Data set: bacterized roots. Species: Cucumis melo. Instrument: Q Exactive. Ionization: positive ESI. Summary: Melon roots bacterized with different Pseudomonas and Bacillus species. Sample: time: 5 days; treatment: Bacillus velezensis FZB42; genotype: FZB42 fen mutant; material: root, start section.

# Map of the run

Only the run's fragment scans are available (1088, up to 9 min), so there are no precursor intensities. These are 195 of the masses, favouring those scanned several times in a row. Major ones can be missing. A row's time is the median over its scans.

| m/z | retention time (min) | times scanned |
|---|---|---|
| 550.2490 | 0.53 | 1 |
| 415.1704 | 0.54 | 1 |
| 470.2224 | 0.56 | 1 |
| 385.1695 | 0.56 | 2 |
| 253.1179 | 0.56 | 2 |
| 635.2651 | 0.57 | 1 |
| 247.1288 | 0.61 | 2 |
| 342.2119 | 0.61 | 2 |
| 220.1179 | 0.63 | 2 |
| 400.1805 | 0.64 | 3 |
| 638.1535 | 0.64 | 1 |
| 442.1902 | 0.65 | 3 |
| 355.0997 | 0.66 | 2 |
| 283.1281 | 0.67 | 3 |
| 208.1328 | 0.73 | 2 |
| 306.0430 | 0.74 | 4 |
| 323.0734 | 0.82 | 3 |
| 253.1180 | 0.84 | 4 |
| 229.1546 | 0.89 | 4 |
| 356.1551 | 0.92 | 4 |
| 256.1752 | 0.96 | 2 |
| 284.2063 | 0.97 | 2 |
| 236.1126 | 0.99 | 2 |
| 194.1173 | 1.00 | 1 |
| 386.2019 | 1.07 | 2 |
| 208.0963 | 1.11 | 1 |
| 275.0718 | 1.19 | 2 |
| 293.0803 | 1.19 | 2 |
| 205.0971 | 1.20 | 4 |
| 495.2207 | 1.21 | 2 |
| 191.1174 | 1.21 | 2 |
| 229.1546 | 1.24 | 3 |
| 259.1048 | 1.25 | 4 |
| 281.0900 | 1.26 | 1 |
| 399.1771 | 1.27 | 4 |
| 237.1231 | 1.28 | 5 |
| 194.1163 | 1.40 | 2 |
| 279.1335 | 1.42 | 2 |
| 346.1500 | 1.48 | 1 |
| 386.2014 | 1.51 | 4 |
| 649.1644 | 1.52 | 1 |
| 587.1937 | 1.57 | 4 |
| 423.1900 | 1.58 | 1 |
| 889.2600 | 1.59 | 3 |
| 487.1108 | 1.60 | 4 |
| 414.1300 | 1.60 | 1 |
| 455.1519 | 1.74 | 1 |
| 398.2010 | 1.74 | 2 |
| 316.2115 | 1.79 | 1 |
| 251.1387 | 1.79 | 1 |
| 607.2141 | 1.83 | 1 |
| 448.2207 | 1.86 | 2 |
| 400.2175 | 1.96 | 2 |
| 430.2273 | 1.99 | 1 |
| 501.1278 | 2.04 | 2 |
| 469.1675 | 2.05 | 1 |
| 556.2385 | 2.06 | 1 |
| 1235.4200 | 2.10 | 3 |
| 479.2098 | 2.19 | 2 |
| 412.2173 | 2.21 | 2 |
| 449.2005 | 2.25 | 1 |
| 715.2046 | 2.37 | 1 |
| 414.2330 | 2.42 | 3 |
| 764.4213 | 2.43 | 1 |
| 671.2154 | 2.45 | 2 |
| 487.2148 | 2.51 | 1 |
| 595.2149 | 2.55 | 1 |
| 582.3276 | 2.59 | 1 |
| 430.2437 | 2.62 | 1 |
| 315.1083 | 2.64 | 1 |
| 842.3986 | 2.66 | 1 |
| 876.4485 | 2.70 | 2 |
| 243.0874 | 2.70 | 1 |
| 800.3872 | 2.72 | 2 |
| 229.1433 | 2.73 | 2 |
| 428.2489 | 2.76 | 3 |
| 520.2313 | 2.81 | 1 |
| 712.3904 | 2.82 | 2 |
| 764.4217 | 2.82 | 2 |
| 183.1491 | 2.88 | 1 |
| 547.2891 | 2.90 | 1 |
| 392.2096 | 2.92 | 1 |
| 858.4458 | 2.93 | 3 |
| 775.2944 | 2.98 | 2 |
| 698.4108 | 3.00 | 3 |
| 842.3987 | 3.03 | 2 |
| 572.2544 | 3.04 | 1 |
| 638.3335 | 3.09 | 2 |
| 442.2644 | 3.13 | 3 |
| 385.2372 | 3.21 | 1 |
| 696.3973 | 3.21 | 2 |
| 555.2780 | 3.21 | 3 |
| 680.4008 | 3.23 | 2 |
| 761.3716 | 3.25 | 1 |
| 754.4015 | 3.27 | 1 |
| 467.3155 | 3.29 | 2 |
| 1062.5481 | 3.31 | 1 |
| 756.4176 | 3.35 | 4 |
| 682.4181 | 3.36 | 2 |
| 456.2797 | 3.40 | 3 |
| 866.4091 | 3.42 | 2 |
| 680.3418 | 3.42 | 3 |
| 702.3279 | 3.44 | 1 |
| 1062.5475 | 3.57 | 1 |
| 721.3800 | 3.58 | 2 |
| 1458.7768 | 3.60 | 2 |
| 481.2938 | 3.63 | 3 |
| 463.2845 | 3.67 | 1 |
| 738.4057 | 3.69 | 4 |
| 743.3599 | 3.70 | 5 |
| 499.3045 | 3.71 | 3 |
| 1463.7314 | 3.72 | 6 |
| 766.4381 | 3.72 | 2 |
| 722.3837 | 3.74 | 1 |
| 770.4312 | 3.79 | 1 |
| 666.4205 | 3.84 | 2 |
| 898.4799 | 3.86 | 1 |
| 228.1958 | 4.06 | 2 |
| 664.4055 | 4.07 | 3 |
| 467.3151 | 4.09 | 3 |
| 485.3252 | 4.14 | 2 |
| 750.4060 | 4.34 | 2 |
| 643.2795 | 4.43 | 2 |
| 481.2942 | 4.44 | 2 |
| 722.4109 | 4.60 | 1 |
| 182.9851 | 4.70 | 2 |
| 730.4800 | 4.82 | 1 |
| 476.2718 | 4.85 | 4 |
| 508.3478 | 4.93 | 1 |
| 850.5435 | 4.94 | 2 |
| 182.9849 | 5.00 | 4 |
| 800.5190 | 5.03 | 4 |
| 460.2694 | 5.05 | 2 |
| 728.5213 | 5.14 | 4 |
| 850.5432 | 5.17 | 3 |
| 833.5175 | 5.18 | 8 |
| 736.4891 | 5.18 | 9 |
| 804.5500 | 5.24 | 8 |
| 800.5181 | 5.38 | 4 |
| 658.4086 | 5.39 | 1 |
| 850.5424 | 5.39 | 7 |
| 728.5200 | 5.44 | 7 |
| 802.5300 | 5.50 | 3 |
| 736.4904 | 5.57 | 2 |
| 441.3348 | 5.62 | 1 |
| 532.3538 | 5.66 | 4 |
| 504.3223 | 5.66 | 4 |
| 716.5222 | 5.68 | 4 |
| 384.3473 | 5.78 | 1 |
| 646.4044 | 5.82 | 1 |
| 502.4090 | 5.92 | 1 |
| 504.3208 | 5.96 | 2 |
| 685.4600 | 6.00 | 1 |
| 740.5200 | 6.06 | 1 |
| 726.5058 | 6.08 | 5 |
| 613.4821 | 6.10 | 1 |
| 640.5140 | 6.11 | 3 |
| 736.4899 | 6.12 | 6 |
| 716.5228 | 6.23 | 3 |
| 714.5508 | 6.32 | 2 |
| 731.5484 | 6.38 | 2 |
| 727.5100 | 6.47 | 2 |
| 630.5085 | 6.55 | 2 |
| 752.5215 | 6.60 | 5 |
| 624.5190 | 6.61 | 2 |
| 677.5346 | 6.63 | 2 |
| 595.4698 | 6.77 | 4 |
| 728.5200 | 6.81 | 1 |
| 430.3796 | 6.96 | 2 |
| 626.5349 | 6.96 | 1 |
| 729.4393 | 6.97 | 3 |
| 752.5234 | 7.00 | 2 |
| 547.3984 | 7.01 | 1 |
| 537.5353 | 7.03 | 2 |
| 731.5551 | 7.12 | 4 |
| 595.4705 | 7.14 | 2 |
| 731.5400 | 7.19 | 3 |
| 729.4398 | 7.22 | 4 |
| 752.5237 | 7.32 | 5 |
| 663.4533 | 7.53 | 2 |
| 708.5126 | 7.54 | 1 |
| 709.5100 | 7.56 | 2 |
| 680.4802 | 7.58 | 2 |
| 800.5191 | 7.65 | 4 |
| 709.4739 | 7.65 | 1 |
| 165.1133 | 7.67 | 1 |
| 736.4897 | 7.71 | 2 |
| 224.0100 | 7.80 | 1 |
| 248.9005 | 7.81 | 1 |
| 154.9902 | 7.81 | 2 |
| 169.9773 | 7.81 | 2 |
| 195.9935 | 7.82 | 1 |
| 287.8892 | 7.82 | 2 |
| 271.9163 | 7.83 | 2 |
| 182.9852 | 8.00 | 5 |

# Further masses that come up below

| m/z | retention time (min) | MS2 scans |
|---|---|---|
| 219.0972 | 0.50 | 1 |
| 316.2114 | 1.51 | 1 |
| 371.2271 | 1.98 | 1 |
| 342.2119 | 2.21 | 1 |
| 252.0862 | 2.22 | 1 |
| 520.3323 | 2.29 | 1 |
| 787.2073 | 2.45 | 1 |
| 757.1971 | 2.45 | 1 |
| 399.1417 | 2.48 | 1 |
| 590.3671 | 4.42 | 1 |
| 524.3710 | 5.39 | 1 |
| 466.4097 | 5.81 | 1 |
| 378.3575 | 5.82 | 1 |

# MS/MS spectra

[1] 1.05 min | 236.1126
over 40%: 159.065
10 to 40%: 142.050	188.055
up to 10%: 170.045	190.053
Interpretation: triacetin, CC(=O)OCC(COC(C)=O)OC(C)=O; C9H14O6, [M+NH4]+. No standard was run. (p = 0.96). Likely class: Glycerolipids.
Possible structures for C9H14O6 [M+NH4]+ (probability): triacetin, CC(=O)OCC(COC(C)=O)OC(C)=O 0.96; not listed 0.04
Peak assignments: 188.055 = C7H10NO5+; 170.045 = C7H8NO4+; 159.065 = C7H11O4+ (C2H7NO2 lost)

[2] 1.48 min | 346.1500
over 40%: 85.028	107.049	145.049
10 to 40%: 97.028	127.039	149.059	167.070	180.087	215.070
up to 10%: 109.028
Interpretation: [M+NH4]+ of C15H20O8; a weak lead is O=C(O)CCc1ccc(OC2OC(CO)C(O)C(O)C2O)cc1 or something close to it. (p = 0.59). Likely class: Organooxygen compounds.
Peak assignments: 215.070 = C13H11O3+; 180.087 = C6H14NO5+ (C9H10O3 lost); 167.070 = C9H11O3+ (C6H13NO5 lost); 149.059 = C9H9O2+ (C6H15NO6 lost); 145.049 = C6H9O4+; 127.039 = C6H7O3+; 109.028 = C6H5O2+; 107.049 = C7H7O+; 97.028 = C5H5O2+; 85.028 = C4H5O2+

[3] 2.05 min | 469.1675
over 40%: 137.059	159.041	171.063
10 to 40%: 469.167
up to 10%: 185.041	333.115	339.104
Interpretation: Likely CCC(C)(O)C(O)C(=O)OCc1ccc(OC2OC(CO)C(O)C(O)C2O)c(OC)c1 or a close isomer (C20H30O11, [M+Na]+). (p = 0.75). Likely class: Organooxygen compounds.
Possible structures for C20H30O11 [M+Na]+ (probability): CCC(C)(O)C(O)C(=O)OCc1ccc(OC2OC(CO)C(O)C(O)C2O)c(OC)c1 0.23; not listed 0.77
Peak assignments: 469.167 = precursor; 339.104 = C14H20NaO8+ (C6H10O3 lost); 333.115 = C12H22NaO9+ (C8H8O2 lost); 185.041 = C6H10NaO5+; 171.063 = C6H12NaO4+; 159.041 = C8H8NaO2+; 137.059 = C8H9O2+

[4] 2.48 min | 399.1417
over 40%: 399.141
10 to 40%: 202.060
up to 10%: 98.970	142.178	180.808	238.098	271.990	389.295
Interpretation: [M+Na]+ of C20H24O7; a weak lead is COc1cc(C(O)C(CO)Oc2ccc(C=CCO)cc2OC)ccc1O or something close to it. This scan alone may not settle the call. (p = 0.51).
Possible structures for C20H24O7 [M+Na]+ (probability): COc1cc(C(O)C(CO)Oc2ccc(C=CCO)cc2OC)ccc1O 0.39; not listed 0.61
Peak assignments: 399.141 = precursor; 202.060 = C10H11NaO3+•

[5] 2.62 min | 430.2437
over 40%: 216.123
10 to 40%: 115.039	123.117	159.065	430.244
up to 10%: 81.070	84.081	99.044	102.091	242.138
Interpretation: [M+H]+ of C21H35NO8, probably COC(=O)CCC(=O)OCCN1C(C)(C)CC(OC(=O)CCC(=O)OC)CC1(C)C. (p = 0.77).
Possible structures for C21H35NO8 [M+H]+ (probability): COC(=O)CCC(=O)OCCN1C(C)(C)CC(OC(=O)CCC(=O)OC)CC1(C)C 0.77; not listed 0.23
Peak assignments: 430.244 = precursor; 242.138 = C12H20NO4+ (C9H16O4 lost); 216.123 = C10H18NO4+; 159.065 = C7H11O4+ (piece *CCOC(=O)CCC(=O)OC); 123.117 = C9H15+; 115.039 = C5H7O3+ (piece *C(=O)CCC(=O)OC); 102.091 = C5H12NO+; 99.044 = C5H7O2+; 84.081 = C5H10N+ tetrahydropyridinium (piperidine type); 81.070 = C6H9+

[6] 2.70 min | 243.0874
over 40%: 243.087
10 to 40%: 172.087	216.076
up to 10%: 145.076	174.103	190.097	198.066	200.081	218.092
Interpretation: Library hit: lumichrome; C12H10N4O2; [M+H]+; Cc1cc2nc3nc(O)nc(O)c3nc2cc1C. Regioisomers cannot be ruled out by MS2.
Peak assignments: 243.087 = precursor; 216.076 = C11H10N3O2+ (HCN lost); 200.081 = C11H10N3O+ (HNCO lost); 198.066 = C11H8N3O+ (CH3NO lost); 172.087 = C10H10N3+ (C2HNO2 lost)

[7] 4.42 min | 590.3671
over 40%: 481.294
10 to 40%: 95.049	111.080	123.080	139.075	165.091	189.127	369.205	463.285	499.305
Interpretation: [M+NH4]+ of C33H48O8; best candidate, uncertain: CCC(=O)OC(C)(C)C=CC(=O)C(C)(O)C1C(O)CC2(C)C3CC=C4C(CC(O)C(=O)C4(C)C)C3(C)C(=O)CC12C. (p = 0.62).
Possible structures for C33H48O8 [M+NH4]+ (probability): CCC(=O)OC(C)(C)C=CC(=O)C(C)(O)C1C(O)CC2(C)C3CC=C4C(CC(O)C(=O)C4(C)C)C3(C)C(=O)CC12C 0.62; not listed 0.38
Peak assignments: 499.305 = C30H43O6+ (C3H9NO2 lost); 481.294 = C30H41O5+; 463.285 = C30H39O4+; 369.205 = C23H29O4+; 189.127 = C13H17O+; 165.091 = C10H13O2+; 139.075 = C8H11O2+; 123.080 = C8H11O+; 111.080 = C7H11O+; 95.049 = C6H7O+

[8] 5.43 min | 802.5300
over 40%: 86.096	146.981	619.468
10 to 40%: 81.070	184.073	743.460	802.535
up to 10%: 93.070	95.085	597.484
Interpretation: Lipid PC 36:5 (C44H78NO8P, [M+Na]+); chains and positions are not fixed. (p = 0.94).
Peak assignments: 802.535 = precursor; 743.460 = C41H69NaO8P+ (C3H9N lost); 146.981 = C2H5NaO4P+; 95.085 = C7H11+; 93.070 = C7H9+; 86.096 = C5H12N+; 81.070 = C6H9+

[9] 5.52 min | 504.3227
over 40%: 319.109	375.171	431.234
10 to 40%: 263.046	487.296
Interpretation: [M+NH4]+ of C29H43O4P; best candidate, uncertain: CC(C)(C)c1cc2c(c(C(C)(C)C)c1)OP(=O)(O)Oc1c(cc(C(C)(C)C)cc1C(C)(C)C)C2. (p = 0.63).
Possible structures for C29H43O4P [M+NH4]+ (probability): CC(C)(C)c1cc2c(c(C(C)(C)C)c1)OP(=O)(O)Oc1c(cc(C(C)(C)C)cc1C(C)(C)C)C2 0.63; not listed 0.37
Peak assignments: 487.296 = C29H44O4P+ (NH3 lost); 431.234 = C25H36O4P+ (C4H11N lost); 375.171 = C21H28O4P+ (C8H19N lost); 319.109 = C17H20O4P+ (C12H27N lost); 263.046 = C13H12O4P+

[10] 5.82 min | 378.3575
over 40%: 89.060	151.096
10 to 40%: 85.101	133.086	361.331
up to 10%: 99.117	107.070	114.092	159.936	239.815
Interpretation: [M+NH4]+ of C21H44O4; a weak lead is 2-[2-(2-pentadecoxyethoxy)ethoxy]ethanol, CCCCCCCCCCCCCCCOCCOCCOCCO or something close to it. (p = 0.66).
Peak assignments: 361.331 = C21H45O4+ (NH3 lost); 151.096 = C6H15O4+; 107.070 = C4H11O3+; 85.101 = C6H13+

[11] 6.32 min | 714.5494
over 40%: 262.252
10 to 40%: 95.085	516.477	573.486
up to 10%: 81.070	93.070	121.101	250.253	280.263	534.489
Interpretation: Tentatively the lipid HexCer 34:2;O3 (C40H75NO9, [M+H]+). (p = 0.63).
Peak assignments: 573.486 = C37H65O4+; 534.489 = C34H64NO3+ (C6H12O6 lost); 516.477 = C34H62NO2+ (C6H14O7 lost); 280.263 = C18H34NO+; 262.252 = C18H32N+; 250.253 = C17H32N+; 121.101 = C9H13+; 95.085 = C7H11+; 93.070 = C7H9+; 81.070 = C6H9+

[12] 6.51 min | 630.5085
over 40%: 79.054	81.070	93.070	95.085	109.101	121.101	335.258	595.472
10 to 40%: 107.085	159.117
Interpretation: DG 18:3_18:3, C39H64O5, [M+NH4]+; diacylglycerol by its class-specific fragments. Chain lengths come from the fragments; sn-positions and double-bond positions are open.
Peak assignments: 595.472 = C39H63O4+ (H2O + NH3 lost); 335.258 = C21H35O3+; 159.117 = C12H15+; 121.101 = C9H13+; 109.101 = C8H13+; 107.085 = C8H11+; 95.085 = C7H11+; 93.070 = C7H9+; 81.070 = C6H9+; 79.054 = C6H7+

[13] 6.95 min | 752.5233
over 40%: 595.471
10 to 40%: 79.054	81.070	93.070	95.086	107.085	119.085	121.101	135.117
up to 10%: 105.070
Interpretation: [M+NH4]+ of C42H71O8P; a weak lead is CCC=CCC=CCC=CCC=CCCCCC(=O)OC(COC(=O)CCCCCCCC=CCC=CCCCCCC)COP(=O)(O)OCC or something close to it. (p = 0.52).
Peak assignments: 135.117 = C10H15+; 121.101 = C9H13+; 119.085 = C9H11+; 107.085 = C8H11+; 105.070 = C8H9+; 95.086 = C7H11+; 93.070 = C7H9+; 81.070 = C6H9+; 79.054 = C6H7+

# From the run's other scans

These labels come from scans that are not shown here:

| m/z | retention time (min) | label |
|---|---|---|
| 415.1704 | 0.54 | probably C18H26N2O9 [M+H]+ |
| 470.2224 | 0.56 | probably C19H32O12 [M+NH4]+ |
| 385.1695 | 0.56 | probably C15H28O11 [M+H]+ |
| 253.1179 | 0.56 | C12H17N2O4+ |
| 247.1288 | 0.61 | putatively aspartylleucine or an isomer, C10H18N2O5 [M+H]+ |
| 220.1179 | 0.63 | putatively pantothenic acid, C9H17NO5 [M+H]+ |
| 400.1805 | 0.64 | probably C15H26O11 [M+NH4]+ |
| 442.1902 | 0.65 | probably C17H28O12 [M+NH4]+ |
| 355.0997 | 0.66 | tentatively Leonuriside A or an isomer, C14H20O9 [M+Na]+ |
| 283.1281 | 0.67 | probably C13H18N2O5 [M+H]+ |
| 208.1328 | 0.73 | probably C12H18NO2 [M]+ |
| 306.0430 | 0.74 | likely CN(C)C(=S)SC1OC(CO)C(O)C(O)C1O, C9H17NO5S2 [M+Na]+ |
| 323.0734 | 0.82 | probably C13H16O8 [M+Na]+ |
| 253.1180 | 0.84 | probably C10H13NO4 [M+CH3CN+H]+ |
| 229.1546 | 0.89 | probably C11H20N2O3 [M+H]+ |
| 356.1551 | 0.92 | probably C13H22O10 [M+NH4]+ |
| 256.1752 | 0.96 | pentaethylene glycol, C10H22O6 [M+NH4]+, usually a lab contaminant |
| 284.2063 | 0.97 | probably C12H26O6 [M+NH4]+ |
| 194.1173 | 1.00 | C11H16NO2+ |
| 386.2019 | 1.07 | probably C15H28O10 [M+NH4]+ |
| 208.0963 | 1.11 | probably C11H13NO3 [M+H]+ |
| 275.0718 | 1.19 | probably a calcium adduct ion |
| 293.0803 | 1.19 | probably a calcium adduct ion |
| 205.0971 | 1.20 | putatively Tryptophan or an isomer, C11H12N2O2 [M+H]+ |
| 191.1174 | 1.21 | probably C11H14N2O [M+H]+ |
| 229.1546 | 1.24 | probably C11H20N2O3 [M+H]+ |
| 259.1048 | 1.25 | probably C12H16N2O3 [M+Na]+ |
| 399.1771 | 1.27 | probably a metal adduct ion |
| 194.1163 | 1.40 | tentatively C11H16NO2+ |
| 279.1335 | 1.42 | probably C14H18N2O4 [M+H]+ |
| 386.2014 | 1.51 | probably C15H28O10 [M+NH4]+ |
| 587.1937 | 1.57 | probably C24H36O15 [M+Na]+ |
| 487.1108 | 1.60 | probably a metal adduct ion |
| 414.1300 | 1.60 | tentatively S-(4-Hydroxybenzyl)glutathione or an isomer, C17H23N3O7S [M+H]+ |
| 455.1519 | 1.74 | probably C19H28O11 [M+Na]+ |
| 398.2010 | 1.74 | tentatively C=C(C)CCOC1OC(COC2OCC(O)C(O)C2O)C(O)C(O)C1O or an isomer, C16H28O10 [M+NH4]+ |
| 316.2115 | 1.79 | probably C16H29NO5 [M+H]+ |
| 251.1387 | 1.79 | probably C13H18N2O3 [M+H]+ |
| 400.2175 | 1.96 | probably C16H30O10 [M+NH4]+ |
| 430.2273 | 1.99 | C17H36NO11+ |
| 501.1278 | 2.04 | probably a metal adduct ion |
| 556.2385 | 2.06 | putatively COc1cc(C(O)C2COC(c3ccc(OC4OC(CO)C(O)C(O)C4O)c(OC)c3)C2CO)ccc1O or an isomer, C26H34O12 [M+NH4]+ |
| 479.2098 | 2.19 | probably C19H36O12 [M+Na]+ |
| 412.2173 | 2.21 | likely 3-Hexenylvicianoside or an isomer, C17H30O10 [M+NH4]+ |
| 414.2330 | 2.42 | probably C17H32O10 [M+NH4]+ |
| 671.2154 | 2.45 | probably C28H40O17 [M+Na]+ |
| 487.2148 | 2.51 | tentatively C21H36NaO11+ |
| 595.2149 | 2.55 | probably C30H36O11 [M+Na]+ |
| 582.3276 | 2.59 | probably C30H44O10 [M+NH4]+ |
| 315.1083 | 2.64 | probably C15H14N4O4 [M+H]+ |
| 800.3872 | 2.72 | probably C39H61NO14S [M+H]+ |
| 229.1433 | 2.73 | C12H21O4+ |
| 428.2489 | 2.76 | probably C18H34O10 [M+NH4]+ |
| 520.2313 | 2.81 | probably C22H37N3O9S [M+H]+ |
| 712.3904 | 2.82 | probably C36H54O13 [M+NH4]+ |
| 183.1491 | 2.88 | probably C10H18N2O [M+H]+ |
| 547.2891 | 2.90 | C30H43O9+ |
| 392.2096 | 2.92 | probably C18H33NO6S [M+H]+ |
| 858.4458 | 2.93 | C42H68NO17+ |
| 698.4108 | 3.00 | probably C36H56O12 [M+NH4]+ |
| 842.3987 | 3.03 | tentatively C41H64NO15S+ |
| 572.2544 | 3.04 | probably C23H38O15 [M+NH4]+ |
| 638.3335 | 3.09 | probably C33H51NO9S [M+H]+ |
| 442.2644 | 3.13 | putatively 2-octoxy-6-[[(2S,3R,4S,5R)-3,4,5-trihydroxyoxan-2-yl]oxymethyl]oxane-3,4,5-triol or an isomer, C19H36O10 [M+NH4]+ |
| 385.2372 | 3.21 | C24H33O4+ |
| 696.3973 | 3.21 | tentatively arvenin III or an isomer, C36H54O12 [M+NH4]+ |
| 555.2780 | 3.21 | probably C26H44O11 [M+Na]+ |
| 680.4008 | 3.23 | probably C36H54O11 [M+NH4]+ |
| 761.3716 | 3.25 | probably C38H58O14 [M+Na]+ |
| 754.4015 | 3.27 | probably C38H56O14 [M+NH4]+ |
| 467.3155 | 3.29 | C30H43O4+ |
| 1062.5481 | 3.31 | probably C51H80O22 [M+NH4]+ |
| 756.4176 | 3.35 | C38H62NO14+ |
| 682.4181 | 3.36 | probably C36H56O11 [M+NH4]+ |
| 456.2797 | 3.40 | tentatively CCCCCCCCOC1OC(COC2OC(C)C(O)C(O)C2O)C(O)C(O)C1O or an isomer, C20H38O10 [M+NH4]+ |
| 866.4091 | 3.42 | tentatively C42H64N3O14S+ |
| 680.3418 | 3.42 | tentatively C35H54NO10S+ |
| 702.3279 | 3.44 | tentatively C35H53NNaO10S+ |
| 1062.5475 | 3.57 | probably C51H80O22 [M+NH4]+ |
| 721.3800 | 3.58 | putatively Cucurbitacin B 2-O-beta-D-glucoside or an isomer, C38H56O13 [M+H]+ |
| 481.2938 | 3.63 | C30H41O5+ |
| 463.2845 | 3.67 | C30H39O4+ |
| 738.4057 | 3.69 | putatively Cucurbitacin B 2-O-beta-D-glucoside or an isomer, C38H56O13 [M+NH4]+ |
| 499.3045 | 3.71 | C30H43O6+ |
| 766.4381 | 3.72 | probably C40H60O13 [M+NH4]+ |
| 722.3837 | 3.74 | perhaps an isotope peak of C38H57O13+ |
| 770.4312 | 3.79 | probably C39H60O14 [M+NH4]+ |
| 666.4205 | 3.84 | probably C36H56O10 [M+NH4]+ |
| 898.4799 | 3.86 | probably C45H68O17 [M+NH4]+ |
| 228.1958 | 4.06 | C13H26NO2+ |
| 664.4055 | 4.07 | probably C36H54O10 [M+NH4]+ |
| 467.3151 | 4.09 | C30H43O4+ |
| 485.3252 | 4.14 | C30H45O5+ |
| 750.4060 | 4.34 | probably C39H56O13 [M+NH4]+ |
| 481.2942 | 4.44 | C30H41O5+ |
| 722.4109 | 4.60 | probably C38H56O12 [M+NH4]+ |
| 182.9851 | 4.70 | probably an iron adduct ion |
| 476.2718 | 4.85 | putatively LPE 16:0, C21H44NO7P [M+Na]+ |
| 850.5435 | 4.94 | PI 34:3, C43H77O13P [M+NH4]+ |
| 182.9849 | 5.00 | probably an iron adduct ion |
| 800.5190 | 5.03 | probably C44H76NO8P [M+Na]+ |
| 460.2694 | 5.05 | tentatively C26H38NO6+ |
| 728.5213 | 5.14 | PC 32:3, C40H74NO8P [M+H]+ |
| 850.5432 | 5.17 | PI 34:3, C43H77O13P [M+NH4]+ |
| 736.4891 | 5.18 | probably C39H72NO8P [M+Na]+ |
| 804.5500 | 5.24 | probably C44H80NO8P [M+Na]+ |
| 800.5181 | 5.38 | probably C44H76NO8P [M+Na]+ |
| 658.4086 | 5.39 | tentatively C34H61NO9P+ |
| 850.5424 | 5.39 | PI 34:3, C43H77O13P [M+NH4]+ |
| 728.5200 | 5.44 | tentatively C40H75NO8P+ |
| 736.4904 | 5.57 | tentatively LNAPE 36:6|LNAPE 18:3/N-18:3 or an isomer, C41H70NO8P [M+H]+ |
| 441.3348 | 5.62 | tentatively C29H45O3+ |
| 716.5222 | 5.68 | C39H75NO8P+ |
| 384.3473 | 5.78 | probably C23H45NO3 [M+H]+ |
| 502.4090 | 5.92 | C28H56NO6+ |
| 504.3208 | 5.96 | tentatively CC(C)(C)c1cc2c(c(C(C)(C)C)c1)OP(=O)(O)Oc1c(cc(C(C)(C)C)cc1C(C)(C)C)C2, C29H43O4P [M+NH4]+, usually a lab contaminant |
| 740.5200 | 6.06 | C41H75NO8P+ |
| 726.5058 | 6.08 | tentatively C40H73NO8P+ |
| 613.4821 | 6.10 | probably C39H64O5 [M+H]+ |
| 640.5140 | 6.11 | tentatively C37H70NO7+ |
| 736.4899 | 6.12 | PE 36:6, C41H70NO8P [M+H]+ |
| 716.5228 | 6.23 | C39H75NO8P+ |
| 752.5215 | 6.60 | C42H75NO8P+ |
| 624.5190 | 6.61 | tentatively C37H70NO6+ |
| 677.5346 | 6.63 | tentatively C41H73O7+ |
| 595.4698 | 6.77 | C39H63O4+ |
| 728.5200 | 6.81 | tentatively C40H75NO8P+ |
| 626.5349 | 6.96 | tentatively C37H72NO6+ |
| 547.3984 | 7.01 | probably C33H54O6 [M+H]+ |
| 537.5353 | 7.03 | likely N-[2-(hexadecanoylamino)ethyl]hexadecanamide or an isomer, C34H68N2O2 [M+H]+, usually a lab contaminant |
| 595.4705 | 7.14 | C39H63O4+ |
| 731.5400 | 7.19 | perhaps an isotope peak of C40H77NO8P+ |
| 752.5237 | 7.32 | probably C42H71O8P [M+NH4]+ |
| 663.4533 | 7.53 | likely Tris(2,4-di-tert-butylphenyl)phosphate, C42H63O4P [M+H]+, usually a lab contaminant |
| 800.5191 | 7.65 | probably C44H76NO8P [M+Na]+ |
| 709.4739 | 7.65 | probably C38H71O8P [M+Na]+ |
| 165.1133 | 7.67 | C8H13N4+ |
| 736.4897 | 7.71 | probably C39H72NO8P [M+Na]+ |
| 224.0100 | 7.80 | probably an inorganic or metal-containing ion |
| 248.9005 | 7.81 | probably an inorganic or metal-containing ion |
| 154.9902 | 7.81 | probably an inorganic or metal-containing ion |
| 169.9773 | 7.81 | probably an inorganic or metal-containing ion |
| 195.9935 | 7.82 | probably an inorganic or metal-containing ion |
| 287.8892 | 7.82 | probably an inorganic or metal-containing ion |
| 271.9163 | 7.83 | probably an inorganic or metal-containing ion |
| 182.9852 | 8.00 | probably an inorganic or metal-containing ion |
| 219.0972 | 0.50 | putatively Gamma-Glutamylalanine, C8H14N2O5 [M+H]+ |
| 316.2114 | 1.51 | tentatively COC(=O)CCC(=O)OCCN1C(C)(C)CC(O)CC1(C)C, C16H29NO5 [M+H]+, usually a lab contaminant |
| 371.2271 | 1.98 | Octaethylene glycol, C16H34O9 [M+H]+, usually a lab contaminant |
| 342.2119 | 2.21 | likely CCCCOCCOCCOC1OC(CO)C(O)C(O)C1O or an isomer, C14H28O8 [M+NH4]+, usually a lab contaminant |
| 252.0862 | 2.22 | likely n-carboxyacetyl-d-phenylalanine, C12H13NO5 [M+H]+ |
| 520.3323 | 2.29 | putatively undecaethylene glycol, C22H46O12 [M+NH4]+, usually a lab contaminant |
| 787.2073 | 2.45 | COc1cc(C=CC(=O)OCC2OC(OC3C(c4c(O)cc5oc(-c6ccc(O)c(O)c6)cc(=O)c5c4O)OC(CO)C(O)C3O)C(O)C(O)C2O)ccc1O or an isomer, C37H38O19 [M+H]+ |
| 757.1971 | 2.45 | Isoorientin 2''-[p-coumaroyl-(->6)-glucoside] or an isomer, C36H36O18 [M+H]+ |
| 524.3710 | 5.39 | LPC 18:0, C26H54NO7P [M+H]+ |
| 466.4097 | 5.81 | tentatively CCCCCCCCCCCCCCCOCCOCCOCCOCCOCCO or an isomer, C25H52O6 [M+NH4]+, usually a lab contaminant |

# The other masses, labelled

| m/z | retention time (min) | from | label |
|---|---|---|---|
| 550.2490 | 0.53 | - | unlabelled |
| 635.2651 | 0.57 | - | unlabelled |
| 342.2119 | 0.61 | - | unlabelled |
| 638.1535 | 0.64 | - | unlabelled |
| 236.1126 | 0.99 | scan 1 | triacetin, C9H14O6 [M+NH4]+ |
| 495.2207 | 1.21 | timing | probably [2M+Na]+ of the molecule that gives 259.1048 (C12H16N2O3) |
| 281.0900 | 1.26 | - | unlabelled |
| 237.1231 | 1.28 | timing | probably [M+H]+ of the molecule that gives 259.1048 (C12H16N2O3) |
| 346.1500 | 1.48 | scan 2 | tentatively O=C(O)CCc1ccc(OC2OC(CO)C(O)C(O)C2O)cc1 or an isomer, C15H20O8 [M+NH4]+ |
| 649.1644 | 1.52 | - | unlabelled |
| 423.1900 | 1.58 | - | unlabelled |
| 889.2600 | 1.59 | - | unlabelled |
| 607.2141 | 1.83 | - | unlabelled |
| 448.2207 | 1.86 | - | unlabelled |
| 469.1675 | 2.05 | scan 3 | likely CCC(C)(O)C(O)C(=O)OCc1ccc(OC2OC(CO)C(O)C(O)C2O)c(OC)c1 or an isomer, C20H30O11 [M+Na]+ |
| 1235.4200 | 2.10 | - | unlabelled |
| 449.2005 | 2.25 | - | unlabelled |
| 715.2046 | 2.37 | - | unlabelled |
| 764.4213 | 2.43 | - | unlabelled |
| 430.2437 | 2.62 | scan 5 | likely COC(=O)CCC(=O)OCCN1C(C)(C)CC(OC(=O)CCC(=O)OC)CC1(C)C, C21H35NO8 [M+H]+, usually a lab contaminant |
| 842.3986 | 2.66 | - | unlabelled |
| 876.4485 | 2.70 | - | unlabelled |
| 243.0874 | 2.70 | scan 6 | putatively lumichrome, C12H10N4O2 [M+H]+ |
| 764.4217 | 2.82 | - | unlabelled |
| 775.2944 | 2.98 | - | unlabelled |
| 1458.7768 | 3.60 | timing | probably [2M+NH4]+ of the molecule that gives 721.3800 (putatively Cucurbitacin B 2-O-beta-D-glucoside or an isomer) |
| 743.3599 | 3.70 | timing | probably [M+Na]+ of the molecule that gives 738.4057 (putatively Cucurbitacin B 2-O-beta-D-glucoside or an isomer) |
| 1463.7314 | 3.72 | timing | probably [2M+Na]+ of the molecule that gives 738.4057 (putatively Cucurbitacin B 2-O-beta-D-glucoside or an isomer) |
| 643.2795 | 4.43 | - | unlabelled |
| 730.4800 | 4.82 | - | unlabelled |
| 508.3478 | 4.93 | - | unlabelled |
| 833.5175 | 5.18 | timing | probably [M+H]+ of the molecule that gives 850.5432 (PI 34:3) |
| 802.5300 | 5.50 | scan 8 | PC 36:5, C44H78NO8P [M+Na]+ |
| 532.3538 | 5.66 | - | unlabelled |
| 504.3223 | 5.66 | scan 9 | tentatively CC(C)(C)c1cc2c(c(C(C)(C)C)c1)OP(=O)(O)Oc1c(cc(C(C)(C)C)cc1C(C)(C)C)C2, C29H43O4P [M+NH4]+, usually a lab contaminant |
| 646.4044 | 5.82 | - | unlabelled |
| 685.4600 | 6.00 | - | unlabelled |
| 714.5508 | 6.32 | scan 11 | tentatively HexCer 34:2;O3, C40H75NO9 [M+H]+ |
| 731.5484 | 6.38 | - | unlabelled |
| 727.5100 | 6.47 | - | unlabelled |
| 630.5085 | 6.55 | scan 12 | DG 18:3_18:3, C39H64O5 [M+NH4]+ |
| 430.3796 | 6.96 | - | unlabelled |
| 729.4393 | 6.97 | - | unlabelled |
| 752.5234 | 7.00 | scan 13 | tentatively CCC=CCC=CCC=CCC=CCCCCC(=O)OC(COC(=O)CCCCCCCC=CCC=CCCCCCC)COP(=O)(O)OCC or an isomer, C42H71O8P [M+NH4]+ |
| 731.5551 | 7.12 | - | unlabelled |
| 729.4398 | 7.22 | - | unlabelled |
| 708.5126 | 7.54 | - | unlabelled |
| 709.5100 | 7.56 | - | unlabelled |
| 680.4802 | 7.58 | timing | probably [M+NH4]+ of the molecule that gives 663.4533 (likely Tris(2,4-di-tert-butylphenyl)phosphate), usually a lab contaminant |
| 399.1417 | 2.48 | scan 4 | tentatively COc1cc(C(O)C(CO)Oc2ccc(C=CCO)cc2OC)ccc1O or an isomer, C20H24O7 [M+Na]+ |
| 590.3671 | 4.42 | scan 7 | tentatively CCC(=O)OC(C)(C)C=CC(=O)C(C)(O)C1C(O)CC2(C)C3CC=C4C(CC(O)C(=O)C4(C)C)C3(C)C(=O)CC12C, C33H48O8 [M+NH4]+ |
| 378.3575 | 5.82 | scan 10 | tentatively 2-[2-(2-pentadecoxyethoxy)ethoxy]ethanol or an isomer, C21H44O4 [M+NH4]+, usually a lab contaminant |

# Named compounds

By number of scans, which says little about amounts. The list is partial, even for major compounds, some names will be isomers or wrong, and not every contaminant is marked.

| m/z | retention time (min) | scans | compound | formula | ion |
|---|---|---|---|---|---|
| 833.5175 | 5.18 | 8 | PI 34:3 | C43H77O13P | probably [M+H]+ |
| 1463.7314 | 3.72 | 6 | putatively Cucurbitacin B 2-O-beta-D-glucoside or an isomer | C38H56O13 | probably [2M+Na]+ |
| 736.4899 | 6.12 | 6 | PE 36:6 | C41H70NO8P | [M+H]+ |
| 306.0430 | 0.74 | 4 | likely CN(C)C(=S)SC1OC(CO)C(O)C(O)C1O | C9H17NO5S2 | [M+Na]+ |
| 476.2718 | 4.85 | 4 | putatively LPE 16:0 | C21H44NO7P | [M+Na]+ |
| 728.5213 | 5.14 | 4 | PC 32:3 | C40H74NO8P | [M+H]+ |
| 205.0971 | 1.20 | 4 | putatively Tryptophan or an isomer | C11H12N2O2 | [M+H]+ |
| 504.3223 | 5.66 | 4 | tentatively CC(C)(C)c1cc2c(c(C(C)(C)C)c1)OP(=O)(O)Oc1c(cc(C(C)(C)C)cc1C(C)(C)C)C2, usually a lab contaminant | C29H43O4P | [M+NH4]+ |
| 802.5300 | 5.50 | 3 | PC 36:5 | C44H78NO8P | [M+Na]+ |
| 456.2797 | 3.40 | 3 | tentatively CCCCCCCCOC1OC(COC2OC(C)C(O)C(O)C2O)C(O)C(O)C1O or an isomer | C20H38O10 | [M+NH4]+ |
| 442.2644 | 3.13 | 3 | putatively 2-octoxy-6-[[(2S,3R,4S,5R)-3,4,5-trihydroxyoxan-2-yl]oxymethyl]oxane-3,4,5-triol or an isomer | C19H36O10 | [M+NH4]+ |
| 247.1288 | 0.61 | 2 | putatively aspartylleucine or an isomer | C10H18N2O5 | [M+H]+ |
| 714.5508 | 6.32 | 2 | tentatively HexCer 34:2;O3 | C40H75NO9 | [M+H]+ |
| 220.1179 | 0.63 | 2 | putatively pantothenic acid | C9H17NO5 | [M+H]+ |
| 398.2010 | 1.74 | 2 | tentatively C=C(C)CCOC1OC(COC2OCC(O)C(O)C2O)C(O)C(O)C1O or an isomer | C16H28O10 | [M+NH4]+ |
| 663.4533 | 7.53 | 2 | likely Tris(2,4-di-tert-butylphenyl)phosphate, usually a lab contaminant | C42H63O4P | [M+H]+ |
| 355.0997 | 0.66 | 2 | tentatively Leonuriside A or an isomer | C14H20O9 | [M+Na]+ |
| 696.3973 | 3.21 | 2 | tentatively arvenin III or an isomer | C36H54O12 | [M+NH4]+ |
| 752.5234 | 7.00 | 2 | tentatively CCC=CCC=CCC=CCC=CCCCCC(=O)OC(COC(=O)CCCCCCCC=CCC=CCCCCCC)COP(=O)(O)OCC or an isomer | C42H71O8P | [M+NH4]+ |
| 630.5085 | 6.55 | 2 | DG 18:3_18:3 | C39H64O5 | [M+NH4]+ |
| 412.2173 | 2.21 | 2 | likely 3-Hexenylvicianoside or an isomer | C17H30O10 | [M+NH4]+ |
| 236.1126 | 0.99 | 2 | triacetin | C9H14O6 | [M+NH4]+ |
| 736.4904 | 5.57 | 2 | tentatively LNAPE 36:6|LNAPE 18:3/N-18:3 or an isomer | C41H70NO8P | [M+H]+ |
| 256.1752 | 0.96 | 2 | pentaethylene glycol, usually a lab contaminant | C10H22O6 | [M+NH4]+ |
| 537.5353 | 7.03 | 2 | likely N-[2-(hexadecanoylamino)ethyl]hexadecanamide or an isomer, usually a lab contaminant | C34H68N2O2 | [M+H]+ |
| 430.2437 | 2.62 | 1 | likely COC(=O)CCC(=O)OCCN1C(C)(C)CC(OC(=O)CCC(=O)OC)CC1(C)C, usually a lab contaminant | C21H35NO8 | [M+H]+ |
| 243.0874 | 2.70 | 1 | putatively lumichrome | C12H10N4O2 | [M+H]+ |
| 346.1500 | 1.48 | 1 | tentatively O=C(O)CCc1ccc(OC2OC(CO)C(O)C(O)C2O)cc1 or an isomer | C15H20O8 | [M+NH4]+ |
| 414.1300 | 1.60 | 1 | tentatively S-(4-Hydroxybenzyl)glutathione or an isomer | C17H23N3O7S | [M+H]+ |
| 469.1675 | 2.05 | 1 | likely CCC(C)(O)C(O)C(=O)OCc1ccc(OC2OC(CO)C(O)C(O)C2O)c(OC)c1 or an isomer | C20H30O11 | [M+Na]+ |
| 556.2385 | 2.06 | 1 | putatively COc1cc(C(O)C2COC(c3ccc(OC4OC(CO)C(O)C(O)C4O)c(OC)c3)C2CO)ccc1O or an isomer | C26H34O12 | [M+NH4]+ |
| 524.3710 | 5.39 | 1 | LPC 18:0 | C26H54NO7P | [M+H]+ |
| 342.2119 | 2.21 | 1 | likely CCCCOCCOCCOC1OC(CO)C(O)C(O)C1O or an isomer, usually a lab contaminant | C14H28O8 | [M+NH4]+ |
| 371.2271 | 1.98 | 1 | Octaethylene glycol, usually a lab contaminant | C16H34O9 | [M+H]+ |
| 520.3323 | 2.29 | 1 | putatively undecaethylene glycol, usually a lab contaminant | C22H46O12 | [M+NH4]+ |
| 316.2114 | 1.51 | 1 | tentatively COC(=O)CCC(=O)OCCN1C(C)(C)CC(O)CC1(C)C, usually a lab contaminant | C16H29NO5 | [M+H]+ |
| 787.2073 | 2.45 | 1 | COc1cc(C=CC(=O)OCC2OC(OC3C(c4c(O)cc5oc(-c6ccc(O)c(O)c6)cc(=O)c5c4O)OC(CO)C(O)C3O)C(O)C(O)C2O)ccc1O or an isomer | C37H38O19 | [M+H]+ |
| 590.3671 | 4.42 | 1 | tentatively CCC(=O)OC(C)(C)C=CC(=O)C(C)(O)C1C(O)CC2(C)C3CC=C4C(CC(O)C(=O)C4(C)C)C3(C)C(=O)CC12C | C33H48O8 | [M+NH4]+ |
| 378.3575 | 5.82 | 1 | tentatively 2-[2-(2-pentadecoxyethoxy)ethoxy]ethanol or an isomer, usually a lab contaminant | C21H44O4 | [M+NH4]+ |
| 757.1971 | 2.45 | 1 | Isoorientin 2''-[p-coumaroyl-(->6)-glucoside] or an isomer | C36H36O18 | [M+H]+ |
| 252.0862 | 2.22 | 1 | likely n-carboxyacetyl-d-phenylalanine | C12H13NO5 | [M+H]+ |
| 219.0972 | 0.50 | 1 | putatively Gamma-Glutamylalanine | C8H14N2O5 | [M+H]+ |
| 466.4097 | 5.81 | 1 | tentatively CCCCCCCCCCCCCCCOCCOCCOCCOCCOCCO or an isomer, usually a lab contaminant | C25H52O6 | [M+NH4]+ |
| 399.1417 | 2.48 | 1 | tentatively COc1cc(C(O)C(CO)Oc2ccc(C=CCO)cc2OC)ccc1O or an isomer | C20H24O7 | [M+Na]+ |